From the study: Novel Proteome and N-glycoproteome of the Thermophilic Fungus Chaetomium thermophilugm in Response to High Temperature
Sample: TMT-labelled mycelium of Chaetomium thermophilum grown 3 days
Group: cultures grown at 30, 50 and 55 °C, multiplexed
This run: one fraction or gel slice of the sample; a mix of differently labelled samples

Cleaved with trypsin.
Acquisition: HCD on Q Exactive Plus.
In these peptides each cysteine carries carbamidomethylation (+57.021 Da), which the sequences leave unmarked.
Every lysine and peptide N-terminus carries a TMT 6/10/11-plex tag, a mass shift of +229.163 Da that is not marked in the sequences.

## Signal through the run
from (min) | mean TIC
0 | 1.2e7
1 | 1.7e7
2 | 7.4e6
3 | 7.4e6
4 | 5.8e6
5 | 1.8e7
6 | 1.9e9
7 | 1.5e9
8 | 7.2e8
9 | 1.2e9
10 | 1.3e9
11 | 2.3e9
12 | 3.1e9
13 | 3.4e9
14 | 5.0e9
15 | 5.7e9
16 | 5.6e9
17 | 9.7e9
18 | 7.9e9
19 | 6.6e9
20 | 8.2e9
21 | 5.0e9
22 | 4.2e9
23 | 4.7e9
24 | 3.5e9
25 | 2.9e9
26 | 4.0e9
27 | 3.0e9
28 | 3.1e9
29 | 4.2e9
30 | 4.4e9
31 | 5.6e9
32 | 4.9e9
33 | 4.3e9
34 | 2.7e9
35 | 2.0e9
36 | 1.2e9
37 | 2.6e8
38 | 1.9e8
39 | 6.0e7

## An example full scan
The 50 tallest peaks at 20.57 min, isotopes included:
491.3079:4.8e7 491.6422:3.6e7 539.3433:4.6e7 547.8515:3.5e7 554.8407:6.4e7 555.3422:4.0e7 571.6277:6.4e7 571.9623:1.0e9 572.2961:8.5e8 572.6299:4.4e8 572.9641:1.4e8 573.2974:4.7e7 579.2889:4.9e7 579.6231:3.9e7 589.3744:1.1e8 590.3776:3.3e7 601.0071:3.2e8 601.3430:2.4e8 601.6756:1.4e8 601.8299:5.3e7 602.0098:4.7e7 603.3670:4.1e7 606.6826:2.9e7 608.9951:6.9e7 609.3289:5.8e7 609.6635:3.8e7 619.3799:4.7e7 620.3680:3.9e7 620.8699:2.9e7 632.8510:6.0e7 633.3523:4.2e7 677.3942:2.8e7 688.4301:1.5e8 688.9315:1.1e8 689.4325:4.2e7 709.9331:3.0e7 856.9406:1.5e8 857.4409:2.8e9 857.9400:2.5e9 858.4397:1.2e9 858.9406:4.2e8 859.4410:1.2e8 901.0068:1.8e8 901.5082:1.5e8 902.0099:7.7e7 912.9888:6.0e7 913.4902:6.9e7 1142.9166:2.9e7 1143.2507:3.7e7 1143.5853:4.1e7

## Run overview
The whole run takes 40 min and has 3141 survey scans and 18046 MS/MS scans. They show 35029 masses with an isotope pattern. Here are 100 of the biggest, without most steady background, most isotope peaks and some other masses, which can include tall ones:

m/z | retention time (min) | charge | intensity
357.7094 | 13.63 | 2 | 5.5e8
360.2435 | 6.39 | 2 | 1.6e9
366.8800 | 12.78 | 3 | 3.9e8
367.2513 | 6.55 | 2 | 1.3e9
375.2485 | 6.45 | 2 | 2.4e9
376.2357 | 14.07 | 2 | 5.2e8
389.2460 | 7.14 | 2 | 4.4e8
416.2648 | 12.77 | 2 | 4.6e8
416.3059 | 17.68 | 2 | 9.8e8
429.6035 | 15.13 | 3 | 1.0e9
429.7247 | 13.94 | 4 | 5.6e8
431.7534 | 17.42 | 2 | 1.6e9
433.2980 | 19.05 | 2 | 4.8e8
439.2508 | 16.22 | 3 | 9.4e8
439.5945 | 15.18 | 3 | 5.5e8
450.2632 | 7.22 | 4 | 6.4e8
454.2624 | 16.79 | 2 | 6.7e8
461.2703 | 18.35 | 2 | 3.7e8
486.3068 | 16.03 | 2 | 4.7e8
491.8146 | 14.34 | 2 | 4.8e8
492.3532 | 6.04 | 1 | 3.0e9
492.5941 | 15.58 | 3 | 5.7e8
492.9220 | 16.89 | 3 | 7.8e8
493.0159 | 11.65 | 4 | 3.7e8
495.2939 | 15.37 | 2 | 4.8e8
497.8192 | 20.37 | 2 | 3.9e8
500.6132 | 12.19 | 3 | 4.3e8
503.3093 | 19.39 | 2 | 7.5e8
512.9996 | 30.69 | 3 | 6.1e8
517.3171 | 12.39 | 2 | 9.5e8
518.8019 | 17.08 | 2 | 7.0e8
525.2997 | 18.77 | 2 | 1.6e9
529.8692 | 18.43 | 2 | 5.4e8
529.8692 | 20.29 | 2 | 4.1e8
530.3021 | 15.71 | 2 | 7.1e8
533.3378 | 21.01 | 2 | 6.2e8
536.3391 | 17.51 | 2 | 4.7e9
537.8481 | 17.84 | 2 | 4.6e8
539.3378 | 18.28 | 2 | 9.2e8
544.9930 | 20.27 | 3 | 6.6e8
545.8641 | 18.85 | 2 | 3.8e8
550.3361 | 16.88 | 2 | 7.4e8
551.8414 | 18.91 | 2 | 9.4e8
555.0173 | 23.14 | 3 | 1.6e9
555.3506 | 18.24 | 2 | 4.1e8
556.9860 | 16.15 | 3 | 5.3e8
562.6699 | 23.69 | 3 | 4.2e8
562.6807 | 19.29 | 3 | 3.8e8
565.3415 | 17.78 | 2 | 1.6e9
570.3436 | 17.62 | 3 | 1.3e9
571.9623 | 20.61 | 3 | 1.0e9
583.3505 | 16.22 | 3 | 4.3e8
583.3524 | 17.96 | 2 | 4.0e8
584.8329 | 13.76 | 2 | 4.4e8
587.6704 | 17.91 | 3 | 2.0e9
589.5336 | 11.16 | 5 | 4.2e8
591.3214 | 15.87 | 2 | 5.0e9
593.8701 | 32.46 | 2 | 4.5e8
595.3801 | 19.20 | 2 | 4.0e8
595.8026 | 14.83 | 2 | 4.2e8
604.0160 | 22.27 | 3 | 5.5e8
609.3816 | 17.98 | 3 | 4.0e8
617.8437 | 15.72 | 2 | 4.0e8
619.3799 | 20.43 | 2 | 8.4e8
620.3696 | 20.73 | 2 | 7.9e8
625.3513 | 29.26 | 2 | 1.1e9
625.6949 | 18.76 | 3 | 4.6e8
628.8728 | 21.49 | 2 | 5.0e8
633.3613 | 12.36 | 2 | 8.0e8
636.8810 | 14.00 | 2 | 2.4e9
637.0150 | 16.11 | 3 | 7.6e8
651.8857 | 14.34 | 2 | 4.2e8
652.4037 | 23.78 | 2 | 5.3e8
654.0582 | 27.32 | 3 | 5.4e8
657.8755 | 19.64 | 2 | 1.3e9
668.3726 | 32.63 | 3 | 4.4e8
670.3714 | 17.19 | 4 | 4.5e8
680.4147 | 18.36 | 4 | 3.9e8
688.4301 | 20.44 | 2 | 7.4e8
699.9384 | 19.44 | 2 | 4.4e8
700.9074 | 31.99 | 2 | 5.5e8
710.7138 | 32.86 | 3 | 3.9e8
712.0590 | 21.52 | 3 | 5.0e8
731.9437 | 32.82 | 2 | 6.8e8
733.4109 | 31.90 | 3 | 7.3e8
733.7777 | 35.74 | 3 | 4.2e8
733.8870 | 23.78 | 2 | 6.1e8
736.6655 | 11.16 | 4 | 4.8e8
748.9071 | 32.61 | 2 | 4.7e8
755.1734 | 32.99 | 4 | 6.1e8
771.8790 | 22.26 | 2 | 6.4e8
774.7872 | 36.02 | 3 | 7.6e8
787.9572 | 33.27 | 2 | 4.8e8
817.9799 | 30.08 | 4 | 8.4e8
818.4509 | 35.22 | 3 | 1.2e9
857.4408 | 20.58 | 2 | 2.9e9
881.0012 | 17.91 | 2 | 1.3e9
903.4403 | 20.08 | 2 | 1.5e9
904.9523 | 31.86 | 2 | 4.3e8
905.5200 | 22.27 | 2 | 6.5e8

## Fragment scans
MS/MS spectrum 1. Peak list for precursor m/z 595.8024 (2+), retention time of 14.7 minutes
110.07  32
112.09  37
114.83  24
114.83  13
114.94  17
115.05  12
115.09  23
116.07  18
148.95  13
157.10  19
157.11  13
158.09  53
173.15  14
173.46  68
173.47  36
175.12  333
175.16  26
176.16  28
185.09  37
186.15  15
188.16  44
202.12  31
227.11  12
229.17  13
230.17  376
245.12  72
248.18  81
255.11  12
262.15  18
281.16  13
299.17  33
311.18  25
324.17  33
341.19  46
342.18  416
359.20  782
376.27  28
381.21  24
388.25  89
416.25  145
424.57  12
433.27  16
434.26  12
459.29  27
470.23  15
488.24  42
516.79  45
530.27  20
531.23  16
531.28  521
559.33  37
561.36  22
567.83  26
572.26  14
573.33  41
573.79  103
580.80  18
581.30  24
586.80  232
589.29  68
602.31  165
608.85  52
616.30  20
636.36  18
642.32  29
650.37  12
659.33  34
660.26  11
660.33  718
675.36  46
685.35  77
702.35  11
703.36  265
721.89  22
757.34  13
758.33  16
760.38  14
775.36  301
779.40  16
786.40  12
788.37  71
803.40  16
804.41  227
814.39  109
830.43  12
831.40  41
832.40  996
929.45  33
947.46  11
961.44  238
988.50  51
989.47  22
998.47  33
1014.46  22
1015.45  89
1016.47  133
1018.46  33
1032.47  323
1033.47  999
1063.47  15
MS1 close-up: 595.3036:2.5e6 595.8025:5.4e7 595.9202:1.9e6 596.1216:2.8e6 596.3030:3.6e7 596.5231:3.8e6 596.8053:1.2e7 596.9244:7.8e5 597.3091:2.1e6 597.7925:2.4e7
Assignment: WDATEPSR - 0.99
Protein: Beta-xylanase (CTHT_0050050, G0SBF1, Chaetomium thermophilum)
Annotation: imm R-NH3 = 112.09, internal PS-CO = 157.10, y1-H2O = 157.11, y1-NH3 = 158.09, y1 = 175.12, internal PS = 185.09, intact tag = 230.17, y2-NH3 = 245.12, y2 = 262.15, y3-H2O = 341.19, y3-NH3 = 342.18, y3 = 359.20, a1 = 388.25, b1 = 416.25, y4-H2O = 470.23, y4 = 488.24, b2 = 531.28, y5-NH3 = 572.26, prec-H2O++ = 586.80, y5 = 589.29, b3 = 602.31, y6-H2O = 642.32, y6 = 660.33, a4 = 675.36, b4-H2O = 685.35, b4 = 703.36, y7-H2O = 757.34, y7-NH3 = 758.33, y7 = 775.36, a5 = 804.41, b5-H2O = 814.39, b5 = 832.40, b6 = 929.45, b7-H2O = 998.47

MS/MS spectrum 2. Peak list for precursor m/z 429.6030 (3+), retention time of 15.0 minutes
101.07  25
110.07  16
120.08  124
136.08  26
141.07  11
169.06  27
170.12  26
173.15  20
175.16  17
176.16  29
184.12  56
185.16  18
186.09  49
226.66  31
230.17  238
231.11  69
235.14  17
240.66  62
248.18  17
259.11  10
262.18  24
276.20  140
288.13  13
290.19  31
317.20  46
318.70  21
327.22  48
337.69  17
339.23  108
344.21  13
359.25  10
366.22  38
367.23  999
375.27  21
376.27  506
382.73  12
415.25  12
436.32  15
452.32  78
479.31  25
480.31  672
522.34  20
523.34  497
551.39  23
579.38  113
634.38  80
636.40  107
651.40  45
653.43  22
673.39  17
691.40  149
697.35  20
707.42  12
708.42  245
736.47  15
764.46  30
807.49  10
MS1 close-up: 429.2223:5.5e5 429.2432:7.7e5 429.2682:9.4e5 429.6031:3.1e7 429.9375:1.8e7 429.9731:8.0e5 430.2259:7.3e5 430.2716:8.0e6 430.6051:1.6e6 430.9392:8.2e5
Assignment: HLVGQFK - 0.99
Protein: Iron-sulfur cluster biogenesis chaperone, mitochondrial (CTHT_0033740, G0S5V3, Chaetomium thermophilum)
Annotation: imm Q = 101.07, imm H = 110.07, imm F = 120.08, b1++ = 184.12, internal GQ = 186.09, intact tag = 230.17, b2++ = 240.66, y2++ = 262.18, b3++ = 290.19, b4++ = 318.70, a1 = 339.23, y1-NH3 = 359.25, b1 = 367.23, y1 = 376.27, b5++ = 382.73, a2 = 452.32, b2 = 480.31, y2 = 523.34, a3 = 551.39, b3 = 579.38, y3-NH3 = 634.38, b4 = 636.40, y3 = 651.40, y4-NH3 = 691.40, y4 = 708.42, a5 = 736.47, b5 = 764.46, y5 = 807.49

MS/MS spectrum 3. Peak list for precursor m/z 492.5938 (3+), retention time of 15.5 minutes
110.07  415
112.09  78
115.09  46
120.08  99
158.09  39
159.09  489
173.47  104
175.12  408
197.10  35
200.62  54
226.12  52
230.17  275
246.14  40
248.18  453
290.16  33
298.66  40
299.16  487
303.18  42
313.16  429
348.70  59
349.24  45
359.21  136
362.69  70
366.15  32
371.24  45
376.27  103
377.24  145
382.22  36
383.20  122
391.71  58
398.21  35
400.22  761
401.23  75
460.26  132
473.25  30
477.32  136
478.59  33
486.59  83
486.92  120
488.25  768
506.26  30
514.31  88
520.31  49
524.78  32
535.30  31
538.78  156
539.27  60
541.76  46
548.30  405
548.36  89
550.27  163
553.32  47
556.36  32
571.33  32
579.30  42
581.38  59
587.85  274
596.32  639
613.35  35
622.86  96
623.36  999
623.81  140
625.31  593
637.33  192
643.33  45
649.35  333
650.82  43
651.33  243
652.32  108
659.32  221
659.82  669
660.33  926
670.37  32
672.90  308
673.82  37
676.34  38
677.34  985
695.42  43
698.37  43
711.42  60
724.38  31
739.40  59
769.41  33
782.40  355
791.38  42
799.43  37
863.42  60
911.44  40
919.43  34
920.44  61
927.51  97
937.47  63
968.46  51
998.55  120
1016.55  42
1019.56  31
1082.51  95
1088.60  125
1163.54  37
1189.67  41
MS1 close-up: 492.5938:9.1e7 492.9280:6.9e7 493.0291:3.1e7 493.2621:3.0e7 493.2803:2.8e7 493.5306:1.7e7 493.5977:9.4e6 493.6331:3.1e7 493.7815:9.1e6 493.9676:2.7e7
Assignment: FNGEWGRPQR - 0.99
Protein: Glucoamylase (CTHT_0002240, G0RZA2, Chaetomium thermophilum)
Annotation: imm R-NH3 = 112.09, imm F = 120.08, y1-NH3 = 158.09, imm W = 159.09, y1 = 175.12, y3++ = 200.62, internal PQ = 226.12, intact tag = 230.17, y2 = 303.18, a1 = 349.24, b1 = 377.24, y3-H2O = 382.22, y6-NH3++ = 391.71, prec-H2O+++ = 486.59, prec-NH3+++ = 486.92, a3 = 520.31, b7++ = 538.78, y9-NH3++ = 541.76, b3 = 548.30, y9++ = 550.27, y5-NH3 = 596.32, y5 = 613.35, a4 = 649.35, b9++ = 651.33, b4 = 677.34, y6-NH3 = 782.40, y6 = 799.43, b5 = 863.42, y7-NH3 = 911.44, b6 = 920.44, y8-NH3 = 968.46, y9-NH3 = 1082.51

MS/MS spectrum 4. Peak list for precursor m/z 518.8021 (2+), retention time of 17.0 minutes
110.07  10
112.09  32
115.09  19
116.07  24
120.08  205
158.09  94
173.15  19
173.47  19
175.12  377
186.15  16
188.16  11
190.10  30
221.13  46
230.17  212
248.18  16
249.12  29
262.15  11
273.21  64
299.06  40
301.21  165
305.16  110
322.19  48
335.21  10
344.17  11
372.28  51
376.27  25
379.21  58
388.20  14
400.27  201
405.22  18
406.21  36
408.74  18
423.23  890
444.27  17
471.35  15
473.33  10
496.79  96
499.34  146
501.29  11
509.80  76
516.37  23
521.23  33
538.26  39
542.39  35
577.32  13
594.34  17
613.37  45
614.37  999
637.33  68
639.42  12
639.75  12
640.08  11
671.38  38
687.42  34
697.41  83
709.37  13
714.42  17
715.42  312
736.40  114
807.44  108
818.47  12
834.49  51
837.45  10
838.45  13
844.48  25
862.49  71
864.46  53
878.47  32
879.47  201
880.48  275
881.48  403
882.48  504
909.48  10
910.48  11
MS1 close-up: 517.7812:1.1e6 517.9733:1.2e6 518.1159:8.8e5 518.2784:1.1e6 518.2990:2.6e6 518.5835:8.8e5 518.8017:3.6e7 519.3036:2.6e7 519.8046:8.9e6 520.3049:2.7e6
Assignment: AVVDTFR - 0.99
Protein: Glucoamylase (CTHT_0020730, G0S3E5, Chaetomium thermophilum)
Annotation: imm R-NH3 = 112.09, imm F = 120.08, y1-NH3 = 158.09, y1 = 175.12, internal TF-CO = 221.13, intact tag = 230.17, internal TF = 249.12, a1 = 273.21, b1 = 301.21, y2-NH3 = 305.16, y2 = 322.19, a2 = 372.28, b2 = 400.27, y3-H2O = 405.22, y3-NH3 = 406.21, y3 = 423.23, a3 = 471.35, b3 = 499.34, prec-H2O++ = 509.80, y4-NH3 = 521.23, y4 = 538.26, b4 = 614.37, y5 = 637.33, a5 = 687.42, b5-H2O = 697.41, b5 = 715.42, y6 = 736.40, a6 = 834.49, b6-H2O = 844.48, b6 = 862.49

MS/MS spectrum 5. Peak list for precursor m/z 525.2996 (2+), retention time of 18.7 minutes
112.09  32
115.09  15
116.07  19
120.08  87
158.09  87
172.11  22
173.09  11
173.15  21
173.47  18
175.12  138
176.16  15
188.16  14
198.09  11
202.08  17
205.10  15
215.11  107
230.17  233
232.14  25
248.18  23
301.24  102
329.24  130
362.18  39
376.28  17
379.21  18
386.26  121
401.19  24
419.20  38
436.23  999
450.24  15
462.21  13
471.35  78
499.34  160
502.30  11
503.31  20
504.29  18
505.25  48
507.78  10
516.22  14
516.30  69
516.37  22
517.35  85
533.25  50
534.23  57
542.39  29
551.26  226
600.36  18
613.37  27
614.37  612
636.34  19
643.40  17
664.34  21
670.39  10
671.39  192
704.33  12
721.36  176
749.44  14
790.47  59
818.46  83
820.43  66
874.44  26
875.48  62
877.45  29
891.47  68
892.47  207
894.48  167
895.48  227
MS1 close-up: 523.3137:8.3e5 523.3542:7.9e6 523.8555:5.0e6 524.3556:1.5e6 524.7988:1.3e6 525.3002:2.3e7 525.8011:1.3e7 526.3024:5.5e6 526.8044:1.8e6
Assignment: VGIN[+0.9840]GFGR - 0.99
Protein: Glyceraldehyde-3-phosphate dehydrogenase (CTHT_0004880, G0RXZ8, Chaetomium thermophilum)
Annotation: imm R-NH3 = 112.09, imm F = 120.08, y1-NH3 = 158.09, y1 = 175.12, internal GF = 205.10, y2-NH3 = 215.11, intact tag = 230.17, y2 = 232.14, a1 = 301.24, b1 = 329.24, y3-NH3 = 362.18, y3 = 379.21, b2 = 386.26, y4-NH3 = 419.20, y4 = 436.23, a3 = 471.35, b3 = 499.34, prec-H2O++ = 516.30, y5-NH3 = 534.23, y5 = 551.26, b4 = 614.37, a5 = 643.40, y6 = 664.34, b5 = 671.39, y7-NH3 = 704.33, y7 = 721.36, a6 = 790.47, b6 = 818.46, b7 = 875.48

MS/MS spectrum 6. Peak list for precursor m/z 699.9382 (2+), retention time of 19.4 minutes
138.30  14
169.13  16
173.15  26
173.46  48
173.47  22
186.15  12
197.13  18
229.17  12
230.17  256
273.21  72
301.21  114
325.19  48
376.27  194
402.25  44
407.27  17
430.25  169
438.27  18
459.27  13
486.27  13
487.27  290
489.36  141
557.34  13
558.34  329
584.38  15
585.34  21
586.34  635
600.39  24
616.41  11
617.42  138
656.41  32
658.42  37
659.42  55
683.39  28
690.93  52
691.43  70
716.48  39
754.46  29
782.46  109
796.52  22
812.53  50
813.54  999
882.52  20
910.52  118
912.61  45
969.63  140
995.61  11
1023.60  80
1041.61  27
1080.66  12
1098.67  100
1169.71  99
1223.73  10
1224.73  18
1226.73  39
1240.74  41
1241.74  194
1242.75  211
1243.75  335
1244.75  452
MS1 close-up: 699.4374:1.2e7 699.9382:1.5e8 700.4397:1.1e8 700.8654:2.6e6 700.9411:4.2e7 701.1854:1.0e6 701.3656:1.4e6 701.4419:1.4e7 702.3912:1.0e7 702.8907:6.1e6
Assignment: AEGVPVQLK - 0.99
Protein: 60S ribosomal protein l21-like protein (CTHT_0011760, G0S0Z3, Chaetomium thermophilum)
Annotation: internal VP-CO = 169.13, internal VP = 197.13, intact tag = 230.17, a1 = 273.21, b1 = 301.21, internal PVQ = 325.19, y1 = 376.27, a2 = 402.25, y5++ = 407.27, b2 = 430.25, internal PVQL = 438.27, a3 = 459.27, b3 = 487.27, y2 = 489.36, a4 = 558.34, b4 = 586.34, y3-NH3 = 600.39, y3 = 617.42, b5 = 683.39, prec-H2O++ = 690.93, prec-NH3++ = 691.43, y4 = 716.48, a6 = 754.46, b6 = 782.46, y5 = 813.54, a7 = 882.52, b7 = 910.52, y6 = 912.61, y7 = 969.63, a8 = 995.61, b8 = 1023.60, y8-H2O = 1080.66, y8 = 1098.67

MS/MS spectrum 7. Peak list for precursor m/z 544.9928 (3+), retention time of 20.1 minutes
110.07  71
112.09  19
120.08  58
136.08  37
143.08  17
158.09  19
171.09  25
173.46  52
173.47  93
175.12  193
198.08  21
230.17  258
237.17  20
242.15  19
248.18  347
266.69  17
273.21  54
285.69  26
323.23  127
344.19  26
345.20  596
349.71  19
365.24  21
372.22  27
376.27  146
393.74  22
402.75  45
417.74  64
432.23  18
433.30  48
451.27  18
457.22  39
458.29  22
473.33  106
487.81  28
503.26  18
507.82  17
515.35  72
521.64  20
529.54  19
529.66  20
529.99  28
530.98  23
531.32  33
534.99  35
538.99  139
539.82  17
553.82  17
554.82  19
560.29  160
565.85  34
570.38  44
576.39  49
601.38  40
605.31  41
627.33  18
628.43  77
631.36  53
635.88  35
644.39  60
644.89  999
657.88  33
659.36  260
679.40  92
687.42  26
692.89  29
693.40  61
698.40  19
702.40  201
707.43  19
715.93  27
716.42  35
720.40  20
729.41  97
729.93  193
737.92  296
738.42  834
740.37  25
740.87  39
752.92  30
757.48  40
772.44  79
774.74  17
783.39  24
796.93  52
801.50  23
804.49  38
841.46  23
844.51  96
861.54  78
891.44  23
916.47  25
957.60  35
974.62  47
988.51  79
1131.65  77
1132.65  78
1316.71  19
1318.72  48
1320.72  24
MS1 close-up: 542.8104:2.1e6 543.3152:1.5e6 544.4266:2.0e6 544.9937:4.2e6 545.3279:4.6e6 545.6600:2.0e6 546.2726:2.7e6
Assignment: N[+0.9840]SAGVLSEIKR - 0.99
Protein: Glucanase (CTHT_0031000, G0S477, Chaetomium thermophilum)
Annotation: imm R-NH3 = 112.09, y1-NH3 = 158.09, y1 = 175.12, intact tag = 230.17, y2++ = 266.69, y3++ = 323.23, b1 = 345.20, b2 = 432.23, y6++ = 487.81, b3 = 503.26, y2-NH3 = 515.35, prec-H2O+++ = 538.99, b4 = 560.29, y8++ = 565.85, y9++ = 601.38, y3-NH3 = 628.43, a5 = 631.36, y10-H2O++ = 635.88, y10++ = 644.89, b5 = 659.36, b10++ = 729.93, y4-NH3 = 757.48, b6 = 772.44, b7-H2O = 841.46, y5-NH3 = 844.51, y5 = 861.54, y6 = 974.62, b8 = 988.51

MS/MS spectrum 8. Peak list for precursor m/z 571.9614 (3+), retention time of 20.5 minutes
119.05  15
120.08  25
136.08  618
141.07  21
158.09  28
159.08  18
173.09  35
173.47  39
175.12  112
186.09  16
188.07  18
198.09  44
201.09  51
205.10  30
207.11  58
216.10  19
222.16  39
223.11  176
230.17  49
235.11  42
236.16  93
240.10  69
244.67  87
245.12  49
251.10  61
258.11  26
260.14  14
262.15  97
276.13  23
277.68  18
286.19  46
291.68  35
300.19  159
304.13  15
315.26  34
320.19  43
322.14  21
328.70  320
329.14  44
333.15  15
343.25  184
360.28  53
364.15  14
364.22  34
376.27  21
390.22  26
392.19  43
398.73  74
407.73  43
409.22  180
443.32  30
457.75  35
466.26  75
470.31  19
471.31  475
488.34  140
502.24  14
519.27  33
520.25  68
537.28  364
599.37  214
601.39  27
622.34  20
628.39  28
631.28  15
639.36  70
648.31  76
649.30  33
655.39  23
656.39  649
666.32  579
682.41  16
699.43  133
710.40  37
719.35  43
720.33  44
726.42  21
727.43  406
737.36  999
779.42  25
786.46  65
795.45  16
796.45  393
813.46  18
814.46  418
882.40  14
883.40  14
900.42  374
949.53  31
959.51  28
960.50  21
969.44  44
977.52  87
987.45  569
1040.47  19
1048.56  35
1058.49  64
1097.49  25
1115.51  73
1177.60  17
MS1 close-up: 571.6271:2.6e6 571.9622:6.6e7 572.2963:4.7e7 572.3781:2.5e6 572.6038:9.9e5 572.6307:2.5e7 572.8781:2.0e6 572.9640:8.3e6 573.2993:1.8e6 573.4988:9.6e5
Assignment: LQQGASYAEQFSR - 0.99
Protein: Bys1 family protein (CTHT_0027570, G0S763, Chaetomium thermophilum)
Annotation: imm F = 120.08, imm Y = 136.08, internal AS-H2O = 141.07, y1-NH3 = 158.09, internal AS = 159.08, internal AE-CO = 173.09, y1 = 175.12, internal QG = 186.09, internal GAS-H2O = 198.09, internal AE = 201.09, internal YA-CO = 207.11, internal GAS = 216.10, internal SY-CO = 223.11, intact tag = 230.17, internal YA = 235.11, internal EQ-H2O = 240.10, y2-NH3 = 245.12, internal SY = 251.10, internal EQ = 258.11, y4-H2O++ = 260.14, y2 = 262.15, internal QF = 276.13, internal ASY-H2O = 304.13, a1 = 315.26, internal ASY = 322.14, internal AEQ = 329.14, b1 = 343.25, internal YAE = 364.15, y3-NH3 = 392.19, y3 = 409.22, a2 = 443.32, b2 = 471.31, y4-H2O = 519.27, y4-NH3 = 520.25, y4 = 537.28, b3 = 599.37, a4 = 628.39, b4-NH3 = 639.36, y5-H2O = 648.31, b4 = 656.39, y5 = 666.32, a5 = 699.43, b5-NH3 = 710.40, y6-H2O = 719.35, y6-NH3 = 720.33, b5 = 727.43, y6 = 737.36, a6 = 786.46, b6-H2O = 796.45, b6 = 814.46, y7-H2O = 882.40, y7-NH3 = 883.40, y7 = 900.42, a7 = 949.53, b7-H2O = 959.51, b7-NH3 = 960.50, y8-H2O = 969.44, b7 = 977.52, y8 = 987.45, y9-H2O = 1040.47, b8 = 1048.56, y9 = 1058.49, y10-H2O = 1097.49, y10 = 1115.51, b9 = 1177.60

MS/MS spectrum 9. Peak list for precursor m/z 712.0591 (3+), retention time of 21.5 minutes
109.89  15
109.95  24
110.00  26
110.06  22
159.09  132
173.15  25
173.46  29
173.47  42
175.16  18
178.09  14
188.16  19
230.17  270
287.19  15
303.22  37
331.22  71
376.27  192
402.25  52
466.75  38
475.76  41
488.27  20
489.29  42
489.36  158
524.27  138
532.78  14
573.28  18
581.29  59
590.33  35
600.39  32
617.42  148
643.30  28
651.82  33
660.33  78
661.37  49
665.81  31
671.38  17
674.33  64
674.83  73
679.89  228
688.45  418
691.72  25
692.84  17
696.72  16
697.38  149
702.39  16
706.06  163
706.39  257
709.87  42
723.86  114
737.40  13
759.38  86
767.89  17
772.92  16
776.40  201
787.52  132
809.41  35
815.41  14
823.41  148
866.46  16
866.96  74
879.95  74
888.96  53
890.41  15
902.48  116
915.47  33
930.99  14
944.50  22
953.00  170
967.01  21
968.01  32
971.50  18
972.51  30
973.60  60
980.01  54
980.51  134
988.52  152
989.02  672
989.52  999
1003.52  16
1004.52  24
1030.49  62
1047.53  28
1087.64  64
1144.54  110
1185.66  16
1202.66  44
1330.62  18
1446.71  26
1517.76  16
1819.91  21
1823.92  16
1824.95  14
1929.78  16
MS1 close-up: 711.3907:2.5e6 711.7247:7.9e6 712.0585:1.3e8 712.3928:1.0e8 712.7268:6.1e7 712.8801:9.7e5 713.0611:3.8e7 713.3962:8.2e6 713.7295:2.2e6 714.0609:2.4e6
Assignment: TASTADRDNWVAQLK - 0.99
Protein: Meiotic expression up-regulated protein 6 PH domain-containing protein (CTHT_0073550, G0SHV9, Chaetomium thermophilum)
Annotation: imm W = 159.09, intact tag = 230.17, a1 = 303.22, b1 = 331.22, y1 = 376.27, b2 = 402.25, b7++ = 466.75, b3 = 489.29, y2 = 489.36, b8++ = 524.27, b9++ = 581.29, b4 = 590.33, y3-NH3 = 600.39, y3 = 617.42, b5 = 661.37, b10-NH3++ = 665.81, y9-NH3++ = 671.38, b10++ = 674.33, b10++ isotope = 674.83, y9++ = 679.89, y4 = 688.45, prec-H2O+++ = 706.06, prec-NH3+++ = 706.39, b11++ = 723.86, y10++ = 737.40, b12++ = 759.38, y11++ = 772.92, b6 = 776.40, y5 = 787.52, b13++ = 823.41, y13++ = 866.96, b14++ = 879.95, y14++ = 902.48, b7-NH3 = 915.47, y6 = 973.60, b8-NH3 = 1030.49, b8 = 1047.53, y7 = 1087.64, b9-NH3 = 1144.54, y8-NH3 = 1185.66, y8 = 1202.66, b10-NH3 = 1330.62, b11 = 1446.71, b12 = 1517.76

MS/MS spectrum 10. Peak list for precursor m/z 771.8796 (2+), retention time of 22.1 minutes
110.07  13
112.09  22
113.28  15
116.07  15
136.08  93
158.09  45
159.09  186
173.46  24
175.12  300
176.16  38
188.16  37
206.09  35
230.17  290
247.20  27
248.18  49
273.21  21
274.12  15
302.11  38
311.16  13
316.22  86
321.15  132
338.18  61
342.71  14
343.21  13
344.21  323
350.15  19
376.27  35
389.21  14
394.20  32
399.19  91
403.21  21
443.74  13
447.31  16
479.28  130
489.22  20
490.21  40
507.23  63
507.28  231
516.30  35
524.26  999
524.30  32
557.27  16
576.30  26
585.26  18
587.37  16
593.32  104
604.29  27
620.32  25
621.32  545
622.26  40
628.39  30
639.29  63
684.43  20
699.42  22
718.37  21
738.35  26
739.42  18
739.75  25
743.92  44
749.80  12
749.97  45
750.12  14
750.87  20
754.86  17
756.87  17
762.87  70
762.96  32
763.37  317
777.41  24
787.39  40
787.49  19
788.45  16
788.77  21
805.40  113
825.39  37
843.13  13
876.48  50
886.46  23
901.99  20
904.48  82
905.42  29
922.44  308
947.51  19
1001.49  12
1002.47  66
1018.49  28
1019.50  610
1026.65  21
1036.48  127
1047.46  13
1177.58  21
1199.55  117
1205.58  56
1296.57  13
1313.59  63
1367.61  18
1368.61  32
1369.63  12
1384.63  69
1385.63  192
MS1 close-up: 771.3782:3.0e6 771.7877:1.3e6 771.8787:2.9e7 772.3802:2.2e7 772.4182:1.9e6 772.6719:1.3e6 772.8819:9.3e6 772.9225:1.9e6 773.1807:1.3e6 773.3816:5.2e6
Assignment: NYNPSVDWYR - 0.99
Protein: lytic cellulose monooxygenase (C4-dehydrogenating) (CTHT_0025030, G0S5P8, Chaetomium thermophilum)
Annotation: imm R-NH3 = 112.09, imm Y = 136.08, y1-NH3 = 158.09, imm W = 159.09, y1 = 175.12, intact tag = 230.17, internal DW-CO = 274.12, internal DW = 302.11, a1 = 316.22, y2-NH3 = 321.15, y2 = 338.18, b1 = 344.21, internal WY = 350.15, internal PSVD = 399.19, a2 = 479.28, y3-NH3 = 507.23, b2 = 507.28, y3 = 524.26, internal PSVDW = 585.26, a3 = 593.32, b3-NH3 = 604.29, b3 = 621.32, y4-NH3 = 622.26, y4 = 639.29, b4 = 718.37, y5 = 738.35, prec-H2O++ = 762.87, prec-NH3++ = 763.37, a5 = 777.41, b5-H2O = 787.39, b5 = 805.40, y6 = 825.39, a6 = 876.48, b6-H2O = 886.46, b6 = 904.48, y7-NH3 = 905.42, y7 = 922.44, b7-H2O = 1001.49, b7-NH3 = 1002.47, b7 = 1019.50, y8 = 1036.48, a8 = 1177.58, y9 = 1199.55, b8 = 1205.58

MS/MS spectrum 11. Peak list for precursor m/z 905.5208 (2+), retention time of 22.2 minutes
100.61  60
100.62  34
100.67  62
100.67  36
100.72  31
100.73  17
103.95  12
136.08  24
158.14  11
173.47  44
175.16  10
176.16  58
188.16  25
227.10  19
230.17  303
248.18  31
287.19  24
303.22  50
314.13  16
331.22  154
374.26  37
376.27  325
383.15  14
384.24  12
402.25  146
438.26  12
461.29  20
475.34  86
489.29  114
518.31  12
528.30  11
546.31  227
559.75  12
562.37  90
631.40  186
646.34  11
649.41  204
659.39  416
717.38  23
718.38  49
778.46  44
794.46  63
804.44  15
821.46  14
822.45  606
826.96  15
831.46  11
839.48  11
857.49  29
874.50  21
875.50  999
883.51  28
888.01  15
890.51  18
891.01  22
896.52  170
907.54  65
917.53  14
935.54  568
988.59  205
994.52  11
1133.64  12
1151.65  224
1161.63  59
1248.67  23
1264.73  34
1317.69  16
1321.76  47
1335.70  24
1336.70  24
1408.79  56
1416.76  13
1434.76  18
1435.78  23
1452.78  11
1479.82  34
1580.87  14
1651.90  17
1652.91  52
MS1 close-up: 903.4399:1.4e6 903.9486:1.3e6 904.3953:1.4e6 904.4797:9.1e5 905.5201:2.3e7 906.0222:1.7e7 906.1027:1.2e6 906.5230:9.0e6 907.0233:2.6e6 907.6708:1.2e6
Assignment: TASGIYLPESSVK - 0.99
Protein: Putative mitochondrial 10 kDa heat shock protein (CTHT_0031390, G0S4L1, Chaetomium thermophilum)
Annotation: imm Y = 136.08, internal PE = 227.10, intact tag = 230.17, a1 = 303.22, internal PES = 314.13, b1 = 331.22, a2 = 374.26, y1 = 376.27, b2-H2O = 384.24, b2 = 402.25, y6++ = 438.26, a3 = 461.29, y2 = 475.34, b3 = 489.29, a4 = 518.31, b4-H2O = 528.30, b4 = 546.31, y3 = 562.37, y4-H2O = 631.40, y4 = 649.41, b5 = 659.39, a6 = 794.46, b6-H2O = 804.44, b6 = 822.45, y6-H2O = 857.49, y6 = 875.50, prec-H2O++ = 896.52, a7 = 907.54, b7-H2O = 917.53, b7 = 935.54, y7 = 988.59, y8-H2O = 1133.64, y8 = 1151.65, b9 = 1161.63, b10 = 1248.67, y9 = 1264.73, b11-H2O = 1317.69, y10 = 1321.76, b11 = 1335.70, b11 isotope = 1336.70, y11 = 1408.79, b12-H2O = 1416.76, b12 = 1434.76, y12 = 1479.82

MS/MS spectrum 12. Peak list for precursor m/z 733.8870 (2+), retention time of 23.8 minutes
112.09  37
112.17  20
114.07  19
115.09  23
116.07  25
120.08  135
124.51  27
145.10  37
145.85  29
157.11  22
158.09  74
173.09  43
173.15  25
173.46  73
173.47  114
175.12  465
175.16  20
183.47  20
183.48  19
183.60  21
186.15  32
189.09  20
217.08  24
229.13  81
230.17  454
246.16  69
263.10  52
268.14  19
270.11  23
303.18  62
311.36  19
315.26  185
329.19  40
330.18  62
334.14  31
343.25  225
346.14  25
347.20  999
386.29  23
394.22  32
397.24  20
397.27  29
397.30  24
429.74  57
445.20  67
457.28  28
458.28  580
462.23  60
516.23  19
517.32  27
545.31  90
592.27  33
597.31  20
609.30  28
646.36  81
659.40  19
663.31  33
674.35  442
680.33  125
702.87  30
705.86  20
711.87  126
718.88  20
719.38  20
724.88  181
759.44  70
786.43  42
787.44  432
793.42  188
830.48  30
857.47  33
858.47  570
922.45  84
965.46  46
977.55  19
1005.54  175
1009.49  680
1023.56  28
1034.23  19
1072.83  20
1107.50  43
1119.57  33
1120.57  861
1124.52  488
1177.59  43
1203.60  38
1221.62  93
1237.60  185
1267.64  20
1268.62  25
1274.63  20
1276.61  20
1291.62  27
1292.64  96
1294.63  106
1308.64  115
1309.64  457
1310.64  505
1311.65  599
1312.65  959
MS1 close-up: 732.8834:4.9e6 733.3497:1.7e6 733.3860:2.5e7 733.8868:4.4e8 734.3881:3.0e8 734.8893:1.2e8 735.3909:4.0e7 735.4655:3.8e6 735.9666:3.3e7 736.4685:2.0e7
Assignment: IDSELAFDTAR - 0.99
Protein: 2-methylcitrate dehydratase-like protein (CTHT_0013170, G0S1D1, Chaetomium thermophilum)
Annotation: imm R-NH3 = 112.09, imm F = 120.08, internal TA-CO = 145.10, y1-H2O = 157.11, y1-NH3 = 158.09, internal TA = 173.09, y1 = 175.12, internal SE-CO = 189.09, internal SE = 217.08, y2-NH3 = 229.13, intact tag = 230.17, y2 = 246.16, internal FD = 263.10, a1 = 315.26, y3-H2O = 329.19, y3-NH3 = 330.18, internal AFD = 334.14, b1 = 343.25, y3 = 347.20, y4-NH3 = 445.20, b2 = 458.28, y4 = 462.23, a3 = 517.32, b3 = 545.31, y5-NH3 = 592.27, y5 = 609.30, a4 = 646.36, y6-NH3 = 663.31, b4 = 674.35, y6 = 680.33, prec-H2O++ = 724.88, a5 = 759.44, b5 = 787.44, y7 = 793.42, a6 = 830.48, b6 = 858.47, y8 = 922.45, a7 = 977.55, b7 = 1005.54, y9 = 1009.49, y10-NH3 = 1107.50, b8 = 1120.57, y10 = 1124.52, b9-H2O = 1203.60, b9 = 1221.62

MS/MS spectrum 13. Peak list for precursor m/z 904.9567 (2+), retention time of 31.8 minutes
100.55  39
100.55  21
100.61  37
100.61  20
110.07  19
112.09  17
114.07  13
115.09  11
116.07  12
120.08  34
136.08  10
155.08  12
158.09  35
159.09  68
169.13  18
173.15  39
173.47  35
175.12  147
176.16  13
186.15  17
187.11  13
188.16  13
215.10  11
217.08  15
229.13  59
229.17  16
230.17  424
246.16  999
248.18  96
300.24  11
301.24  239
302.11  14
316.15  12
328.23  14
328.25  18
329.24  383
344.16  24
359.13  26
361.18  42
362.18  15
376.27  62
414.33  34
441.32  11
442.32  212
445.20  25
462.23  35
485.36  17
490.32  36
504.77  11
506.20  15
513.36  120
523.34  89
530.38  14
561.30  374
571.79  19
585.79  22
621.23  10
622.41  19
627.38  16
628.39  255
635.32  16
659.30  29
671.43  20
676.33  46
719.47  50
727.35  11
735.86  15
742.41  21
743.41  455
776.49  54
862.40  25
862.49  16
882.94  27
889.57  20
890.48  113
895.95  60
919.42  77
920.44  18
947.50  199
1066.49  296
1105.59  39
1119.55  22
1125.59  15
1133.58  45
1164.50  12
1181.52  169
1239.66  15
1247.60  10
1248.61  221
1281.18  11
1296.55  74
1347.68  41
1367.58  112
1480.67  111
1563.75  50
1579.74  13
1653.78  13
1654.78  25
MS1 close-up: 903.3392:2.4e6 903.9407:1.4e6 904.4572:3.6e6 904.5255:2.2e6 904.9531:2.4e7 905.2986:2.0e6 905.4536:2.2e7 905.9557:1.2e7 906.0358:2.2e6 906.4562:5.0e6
Assignment: VLADDFGWDVTDAR - 0.99
Protein: Elongation factor 2 (CTHT_0033570, G0S5T7, Chaetomium thermophilum)
Annotation: imm R-NH3 = 112.09, imm F = 120.08, y1-NH3 = 158.09, imm W = 159.09, y1 = 175.12, internal DV-CO = 187.11, internal DV = 215.10, internal TD = 217.08, y2-NH3 = 229.13, intact tag = 230.17, y2 = 246.16, a1 = 301.24, internal WD = 302.11, internal DVT = 316.15, b1 = 329.24, y3-NH3 = 344.16, internal GWD = 359.13, y3 = 361.18, a2 = 414.33, b2 = 442.32, y4-NH3 = 445.20, y4 = 462.23, a3 = 485.36, internal DFGW = 506.20, b3 = 513.36, y5 = 561.30, b4 = 628.39, y6-NH3 = 659.30, y6 = 676.33, b5 = 743.41, y7 = 862.40, a6 = 862.49, b6 = 890.48, prec-H2O++ = 895.95, y8 = 919.42, b7 = 947.50, y9 = 1066.49, a8 = 1105.59, b8 = 1133.58, y10-NH3 = 1164.50, y10 = 1181.52, b9 = 1248.61, y11 = 1296.55, b10 = 1347.68, y12 = 1367.58, y13 = 1480.67, b12 = 1563.75

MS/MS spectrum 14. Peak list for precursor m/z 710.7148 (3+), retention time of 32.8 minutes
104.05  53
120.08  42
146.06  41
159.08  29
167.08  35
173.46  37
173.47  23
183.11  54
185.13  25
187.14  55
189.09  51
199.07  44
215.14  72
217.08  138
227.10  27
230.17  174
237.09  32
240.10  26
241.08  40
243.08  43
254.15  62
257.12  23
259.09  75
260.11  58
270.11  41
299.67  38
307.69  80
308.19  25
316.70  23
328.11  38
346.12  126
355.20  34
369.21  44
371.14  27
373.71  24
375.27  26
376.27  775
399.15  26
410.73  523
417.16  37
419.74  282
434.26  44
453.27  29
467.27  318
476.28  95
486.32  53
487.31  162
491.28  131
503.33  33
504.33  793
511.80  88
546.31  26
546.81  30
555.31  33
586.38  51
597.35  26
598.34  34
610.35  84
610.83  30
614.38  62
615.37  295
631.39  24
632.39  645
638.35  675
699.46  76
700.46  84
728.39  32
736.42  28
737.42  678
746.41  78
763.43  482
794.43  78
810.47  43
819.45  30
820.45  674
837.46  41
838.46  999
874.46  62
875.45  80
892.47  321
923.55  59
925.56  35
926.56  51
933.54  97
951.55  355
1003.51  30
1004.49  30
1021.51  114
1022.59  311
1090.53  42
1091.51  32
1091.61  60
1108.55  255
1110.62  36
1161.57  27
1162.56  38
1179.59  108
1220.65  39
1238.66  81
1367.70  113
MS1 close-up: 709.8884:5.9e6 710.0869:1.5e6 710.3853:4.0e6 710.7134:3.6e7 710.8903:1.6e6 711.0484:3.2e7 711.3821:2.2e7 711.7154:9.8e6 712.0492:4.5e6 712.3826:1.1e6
Assignment: GFGFVTLASEEMQQK - 0.99
Protein: RRM domain-containing protein (CTHT_0034440, G0S6C7, Chaetomium thermophilum)
Annotation: imm M = 104.05, imm F = 120.08, internal AS = 159.08, internal LA = 185.13, internal TL-CO = 187.14, internal SE-CO = 189.09, internal SE-H2O = 199.07, internal TL = 215.14, internal SE = 217.08, intact tag = 230.17, internal EE-H2O = 241.08, internal QQ = 257.12, internal EE = 259.09, internal MQ = 260.11, y3-NH3++ = 308.19, y3++ = 316.70, internal SEE-H2O = 328.11, internal SEE = 346.12, y4-NH3++ = 373.71, y1 = 376.27, internal ASEE = 417.16, b2 = 434.26, y2-H2O = 486.32, y2-NH3 = 487.31, b3 = 491.28, y2 = 504.33, a4 = 610.35, y3-H2O = 614.38, y3-NH3 = 615.37, y3 = 632.39, b4 = 638.35, b5 = 737.42, y4-NH3 = 746.41, y4 = 763.43, a6 = 810.47, b6-H2O = 820.45, b6 = 838.46, y5-H2O = 874.46, y5-NH3 = 875.45, y5 = 892.47, a7 = 923.55, b7-H2O = 933.54, b7 = 951.55, y6-H2O = 1003.51, y6-NH3 = 1004.49, y6 = 1021.51, b8 = 1022.59, y7-H2O = 1090.53, b9-H2O = 1091.61, y7 = 1108.55, y8-H2O = 1161.57, y8-NH3 = 1162.56, y8 = 1179.59, b10-H2O = 1220.65, b10 = 1238.66, b11 = 1367.70

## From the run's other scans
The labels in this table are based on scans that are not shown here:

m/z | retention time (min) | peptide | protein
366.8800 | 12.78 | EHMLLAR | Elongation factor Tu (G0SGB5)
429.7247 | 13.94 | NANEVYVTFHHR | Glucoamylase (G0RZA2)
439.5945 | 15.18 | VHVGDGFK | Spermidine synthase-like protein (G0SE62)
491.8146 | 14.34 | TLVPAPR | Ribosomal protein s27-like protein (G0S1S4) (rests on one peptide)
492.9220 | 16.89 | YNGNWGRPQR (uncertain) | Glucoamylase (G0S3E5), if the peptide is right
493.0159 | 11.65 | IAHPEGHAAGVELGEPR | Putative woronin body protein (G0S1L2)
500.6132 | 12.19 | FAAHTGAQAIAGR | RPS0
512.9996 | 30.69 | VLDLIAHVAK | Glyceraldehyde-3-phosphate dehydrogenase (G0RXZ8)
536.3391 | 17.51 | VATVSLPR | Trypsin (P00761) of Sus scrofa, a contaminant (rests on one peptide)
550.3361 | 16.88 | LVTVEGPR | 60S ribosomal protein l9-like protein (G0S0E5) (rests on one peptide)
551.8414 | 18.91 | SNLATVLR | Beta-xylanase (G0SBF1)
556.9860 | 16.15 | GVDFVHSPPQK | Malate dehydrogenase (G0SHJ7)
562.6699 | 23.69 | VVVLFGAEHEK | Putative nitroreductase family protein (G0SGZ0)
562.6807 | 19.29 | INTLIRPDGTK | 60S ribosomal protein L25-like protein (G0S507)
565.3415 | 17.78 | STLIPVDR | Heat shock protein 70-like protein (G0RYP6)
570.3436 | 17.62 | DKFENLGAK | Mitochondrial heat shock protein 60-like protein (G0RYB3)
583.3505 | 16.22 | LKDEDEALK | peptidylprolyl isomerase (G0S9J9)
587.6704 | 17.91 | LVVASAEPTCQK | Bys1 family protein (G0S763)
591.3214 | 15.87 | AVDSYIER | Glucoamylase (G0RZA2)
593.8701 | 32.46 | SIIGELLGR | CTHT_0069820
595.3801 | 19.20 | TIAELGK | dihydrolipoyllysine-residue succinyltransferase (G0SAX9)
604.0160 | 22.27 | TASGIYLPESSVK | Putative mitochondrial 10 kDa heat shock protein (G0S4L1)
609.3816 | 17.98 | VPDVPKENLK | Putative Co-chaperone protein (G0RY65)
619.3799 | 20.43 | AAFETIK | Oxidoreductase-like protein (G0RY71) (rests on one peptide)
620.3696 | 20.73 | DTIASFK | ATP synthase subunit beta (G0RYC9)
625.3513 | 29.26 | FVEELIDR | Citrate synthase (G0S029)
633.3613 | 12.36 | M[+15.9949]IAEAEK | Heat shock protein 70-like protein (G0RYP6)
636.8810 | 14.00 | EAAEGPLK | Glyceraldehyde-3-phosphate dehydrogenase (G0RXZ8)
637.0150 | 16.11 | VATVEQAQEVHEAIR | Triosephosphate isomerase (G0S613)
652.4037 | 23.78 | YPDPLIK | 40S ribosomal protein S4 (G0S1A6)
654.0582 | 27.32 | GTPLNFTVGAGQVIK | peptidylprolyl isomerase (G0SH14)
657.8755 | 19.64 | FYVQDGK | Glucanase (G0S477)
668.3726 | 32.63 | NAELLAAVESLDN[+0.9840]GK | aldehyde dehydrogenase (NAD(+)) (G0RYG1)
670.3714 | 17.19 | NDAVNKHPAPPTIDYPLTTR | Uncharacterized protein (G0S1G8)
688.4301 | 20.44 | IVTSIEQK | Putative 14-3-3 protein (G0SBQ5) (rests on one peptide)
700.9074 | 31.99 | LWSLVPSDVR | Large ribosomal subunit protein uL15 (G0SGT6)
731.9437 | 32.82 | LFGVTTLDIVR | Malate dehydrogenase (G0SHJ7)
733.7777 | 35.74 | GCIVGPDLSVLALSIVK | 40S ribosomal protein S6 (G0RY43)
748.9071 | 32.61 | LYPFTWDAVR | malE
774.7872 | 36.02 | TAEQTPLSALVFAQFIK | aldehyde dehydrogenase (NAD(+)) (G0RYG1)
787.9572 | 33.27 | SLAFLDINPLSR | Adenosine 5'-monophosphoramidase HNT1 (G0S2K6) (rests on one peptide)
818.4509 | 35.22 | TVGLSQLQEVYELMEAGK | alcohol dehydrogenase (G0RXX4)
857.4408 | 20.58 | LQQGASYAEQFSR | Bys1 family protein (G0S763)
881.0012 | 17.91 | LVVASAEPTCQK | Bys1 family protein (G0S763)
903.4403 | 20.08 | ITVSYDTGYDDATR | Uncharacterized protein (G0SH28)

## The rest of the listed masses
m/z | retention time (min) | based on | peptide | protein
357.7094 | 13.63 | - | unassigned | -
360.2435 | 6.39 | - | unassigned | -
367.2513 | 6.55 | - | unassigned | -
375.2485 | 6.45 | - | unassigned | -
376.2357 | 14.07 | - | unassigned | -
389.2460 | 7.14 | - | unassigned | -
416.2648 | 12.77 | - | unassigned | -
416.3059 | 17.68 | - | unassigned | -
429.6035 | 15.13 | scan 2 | HLVGQFK | Iron-sulfur cluster biogenesis chaperone, mitochondrial (G0S5V3)
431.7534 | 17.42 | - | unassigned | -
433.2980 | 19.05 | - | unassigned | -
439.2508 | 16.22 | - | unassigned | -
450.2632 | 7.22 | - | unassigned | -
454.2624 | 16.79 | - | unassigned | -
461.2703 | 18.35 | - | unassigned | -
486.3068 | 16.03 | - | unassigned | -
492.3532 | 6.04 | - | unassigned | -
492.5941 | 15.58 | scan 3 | FNGEWGRPQR | Glucoamylase (G0RZA2)
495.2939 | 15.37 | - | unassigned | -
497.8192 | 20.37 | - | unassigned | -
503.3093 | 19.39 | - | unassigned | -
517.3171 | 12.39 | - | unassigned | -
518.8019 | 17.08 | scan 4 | AVVDTFR | Glucoamylase (G0S3E5)
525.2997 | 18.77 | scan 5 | VGIN[+0.9840]GFGR | Glyceraldehyde-3-phosphate dehydrogenase (G0RXZ8)
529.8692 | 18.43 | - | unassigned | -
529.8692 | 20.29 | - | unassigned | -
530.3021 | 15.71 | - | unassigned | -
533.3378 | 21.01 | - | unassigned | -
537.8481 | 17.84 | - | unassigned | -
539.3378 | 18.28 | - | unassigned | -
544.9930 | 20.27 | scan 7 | N[+0.9840]SAGVLSEIKR | Glucanase (G0S477)
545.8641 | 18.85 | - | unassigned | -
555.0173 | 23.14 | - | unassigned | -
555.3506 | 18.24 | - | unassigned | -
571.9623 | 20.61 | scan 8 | LQQGASYAEQFSR | Bys1 family protein (G0S763)
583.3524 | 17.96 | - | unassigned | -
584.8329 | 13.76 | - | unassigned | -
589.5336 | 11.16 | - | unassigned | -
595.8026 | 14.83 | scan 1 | WDATEPSR | Beta-xylanase (G0SBF1)
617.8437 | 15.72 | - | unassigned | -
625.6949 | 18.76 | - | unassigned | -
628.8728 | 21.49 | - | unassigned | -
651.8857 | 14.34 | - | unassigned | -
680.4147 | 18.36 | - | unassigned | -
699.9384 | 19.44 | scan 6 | AEGVPVQLK | 60S ribosomal protein l21-like protein (G0S0Z3)
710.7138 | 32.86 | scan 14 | GFGFVTLASEEMQQK | RRM domain-containing protein (G0S6C7)
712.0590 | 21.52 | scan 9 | TASTADRDNWVAQLK | Meiotic expression up-regulated protein 6 PH domain-containing protein (G0SHV9)
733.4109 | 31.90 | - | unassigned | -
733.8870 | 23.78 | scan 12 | IDSELAFDTAR | 2-methylcitrate dehydratase-like protein (G0S1D1)
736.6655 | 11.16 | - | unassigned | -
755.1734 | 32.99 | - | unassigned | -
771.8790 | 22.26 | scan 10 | NYNPSVDWYR | lytic cellulose monooxygenase (C4-dehydrogenating) (G0S5P8)
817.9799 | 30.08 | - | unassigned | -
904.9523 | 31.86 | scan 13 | VLADDFGWDVTDAR | Elongation factor 2 (G0S5T7)
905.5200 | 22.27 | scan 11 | TASGIYLPESSVK | Putative mitochondrial 10 kDa heat shock protein (G0S4L1)

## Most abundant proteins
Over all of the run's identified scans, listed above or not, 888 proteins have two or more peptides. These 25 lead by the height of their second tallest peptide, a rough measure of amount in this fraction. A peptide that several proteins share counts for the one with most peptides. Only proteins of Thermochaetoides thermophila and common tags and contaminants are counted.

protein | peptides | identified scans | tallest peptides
Bys1 family protein (CTHT_0027570, G0S763, Chaetomium thermophilum) | 8 | 47 | 2.9e9 2.0e9 1.1e8
Glyceraldehyde-3-phosphate dehydrogenase (CTHT_0004880, G0RXZ8, Chaetomium thermophilum) | 11 | 25 | 2.4e9 1.6e9 6.1e8
Heat shock protein 70-like protein (CTHT_0007430, G0RYP6, Chaetomium thermophilum) | 12 | 23 | 1.6e9 8.0e8 1.7e8
Glucoamylase (CTHT_0020730, G0S3E5, Chaetomium thermophilum) | 3 | 4 | 7.8e8 7.0e8 1.5e6
Glucanase (CTHT_0031000, G0S477, Chaetomium thermophilum) | 18 | 34 | 1.3e9 6.6e8 3.2e8
Glucoamylase (CTHT_0002240, G0RZA2, Chaetomium thermophilum) | 22 | 47 | 5.0e9 5.7e8 5.6e8
Malate dehydrogenase (CTHT_0070260, G0SHJ7, Chaetomium thermophilum) | 5 | 13 | 6.8e8 5.3e8 1.3e7
aldehyde dehydrogenase (NAD(+)) (CTHT_0006570, G0RYG1, Chaetomium thermophilum) | 8 | 21 | 7.6e8 4.4e8 2.4e7
Beta-xylanase (CTHT_0050050, G0SBF1, Chaetomium thermophilum) | 6 | 10 | 9.4e8 4.2e8 1.6e8
Mitochondrial heat shock protein 60-like protein (CTHT_0006080, G0RYB3, Chaetomium thermophilum) | 11 | 28 | 1.3e9 3.6e8 1.6e8
ATP synthase subunit beta (CTHT_0006240, G0RYC9, Chaetomium thermophilum) | 6 | 12 | 7.9e8 3.6e8 4.6e7
RRM domain-containing protein (CTHT_0034440, G0S6C7, Chaetomium thermophilum) | 6 | 15 | 3.9e8 3.5e8 1.8e8
Putative nitroreductase family protein (CTHT_0068060, G0SGZ0, Chaetomium thermophilum) | 5 | 8 | 4.2e8 3.5e8 1.2e8
Putative curved DNA-binding protein (CTHT_0023380, G0S4S7, Chaetomium thermophilum) | 3 | 5 | 3.6e8 3.5e8 8.3e6
Maltose/maltodextrin-binding periplasmic protein (malE, P0AEX9, Escherichia coli) | 8 | 18 | 4.7e8 3.1e8 2.7e8
pyridoxal 5'-phosphate synthase (glutamine hydrolyzing) (CTHT_0037170, G0S7V9, Chaetomium thermophilum) | 3 | 7 | 3.2e8 3.1e8 3.1e8
Hydrolase-like protein (CTHT_0049390, G0SB94, Chaetomium thermophilum) | 8 | 10 | 3.0e8 2.9e8 2.7e8
Iron-sulfur cluster biogenesis chaperone, mitochondrial (CTHT_0033740, G0S5V3, Chaetomium thermophilum) | 10 | 21 | 1.0e9 2.7e8 3.4e7
Glutathione S-transferase-like protein (CTHT_0020140, G0S391, Chaetomium thermophilum) | 4 | 6 | 2.8e8 2.6e8 1.1e7
Aconitate hydratase, mitochondrial (CTHT_0048840, G0SB45, Chaetomium thermophilum) | 11 | 20 | 3.4e8 2.2e8 1.6e8
NADH-ubiquinone oxidoreductase-like protein (CTHT_0063510, G0SEF0, Chaetomium thermophilum) | 2 | 4 | 2.3e8 2.1e8
Band 7 domain-containing protein (CTHT_0019930, G0S372, Chaetomium thermophilum) | 10 | 16 | 3.0e8 2.0e8 9.9e7
Putative woronin body protein (CTHT_0014000, G0S1L2, Chaetomium thermophilum) | 8 | 17 | 3.7e8 1.9e8 2.7e7
Serine hydroxymethyltransferase (CTHT_0016310, G0S282, Chaetomium thermophilum) | 4 | 8 | 2.7e8 1.9e8 2.2e7
Malate dehydrogenase (CTHT_0032190, G0S4Z3, Chaetomium thermophilum) | 8 | 20 | 3.3e8 1.7e8 6.1e7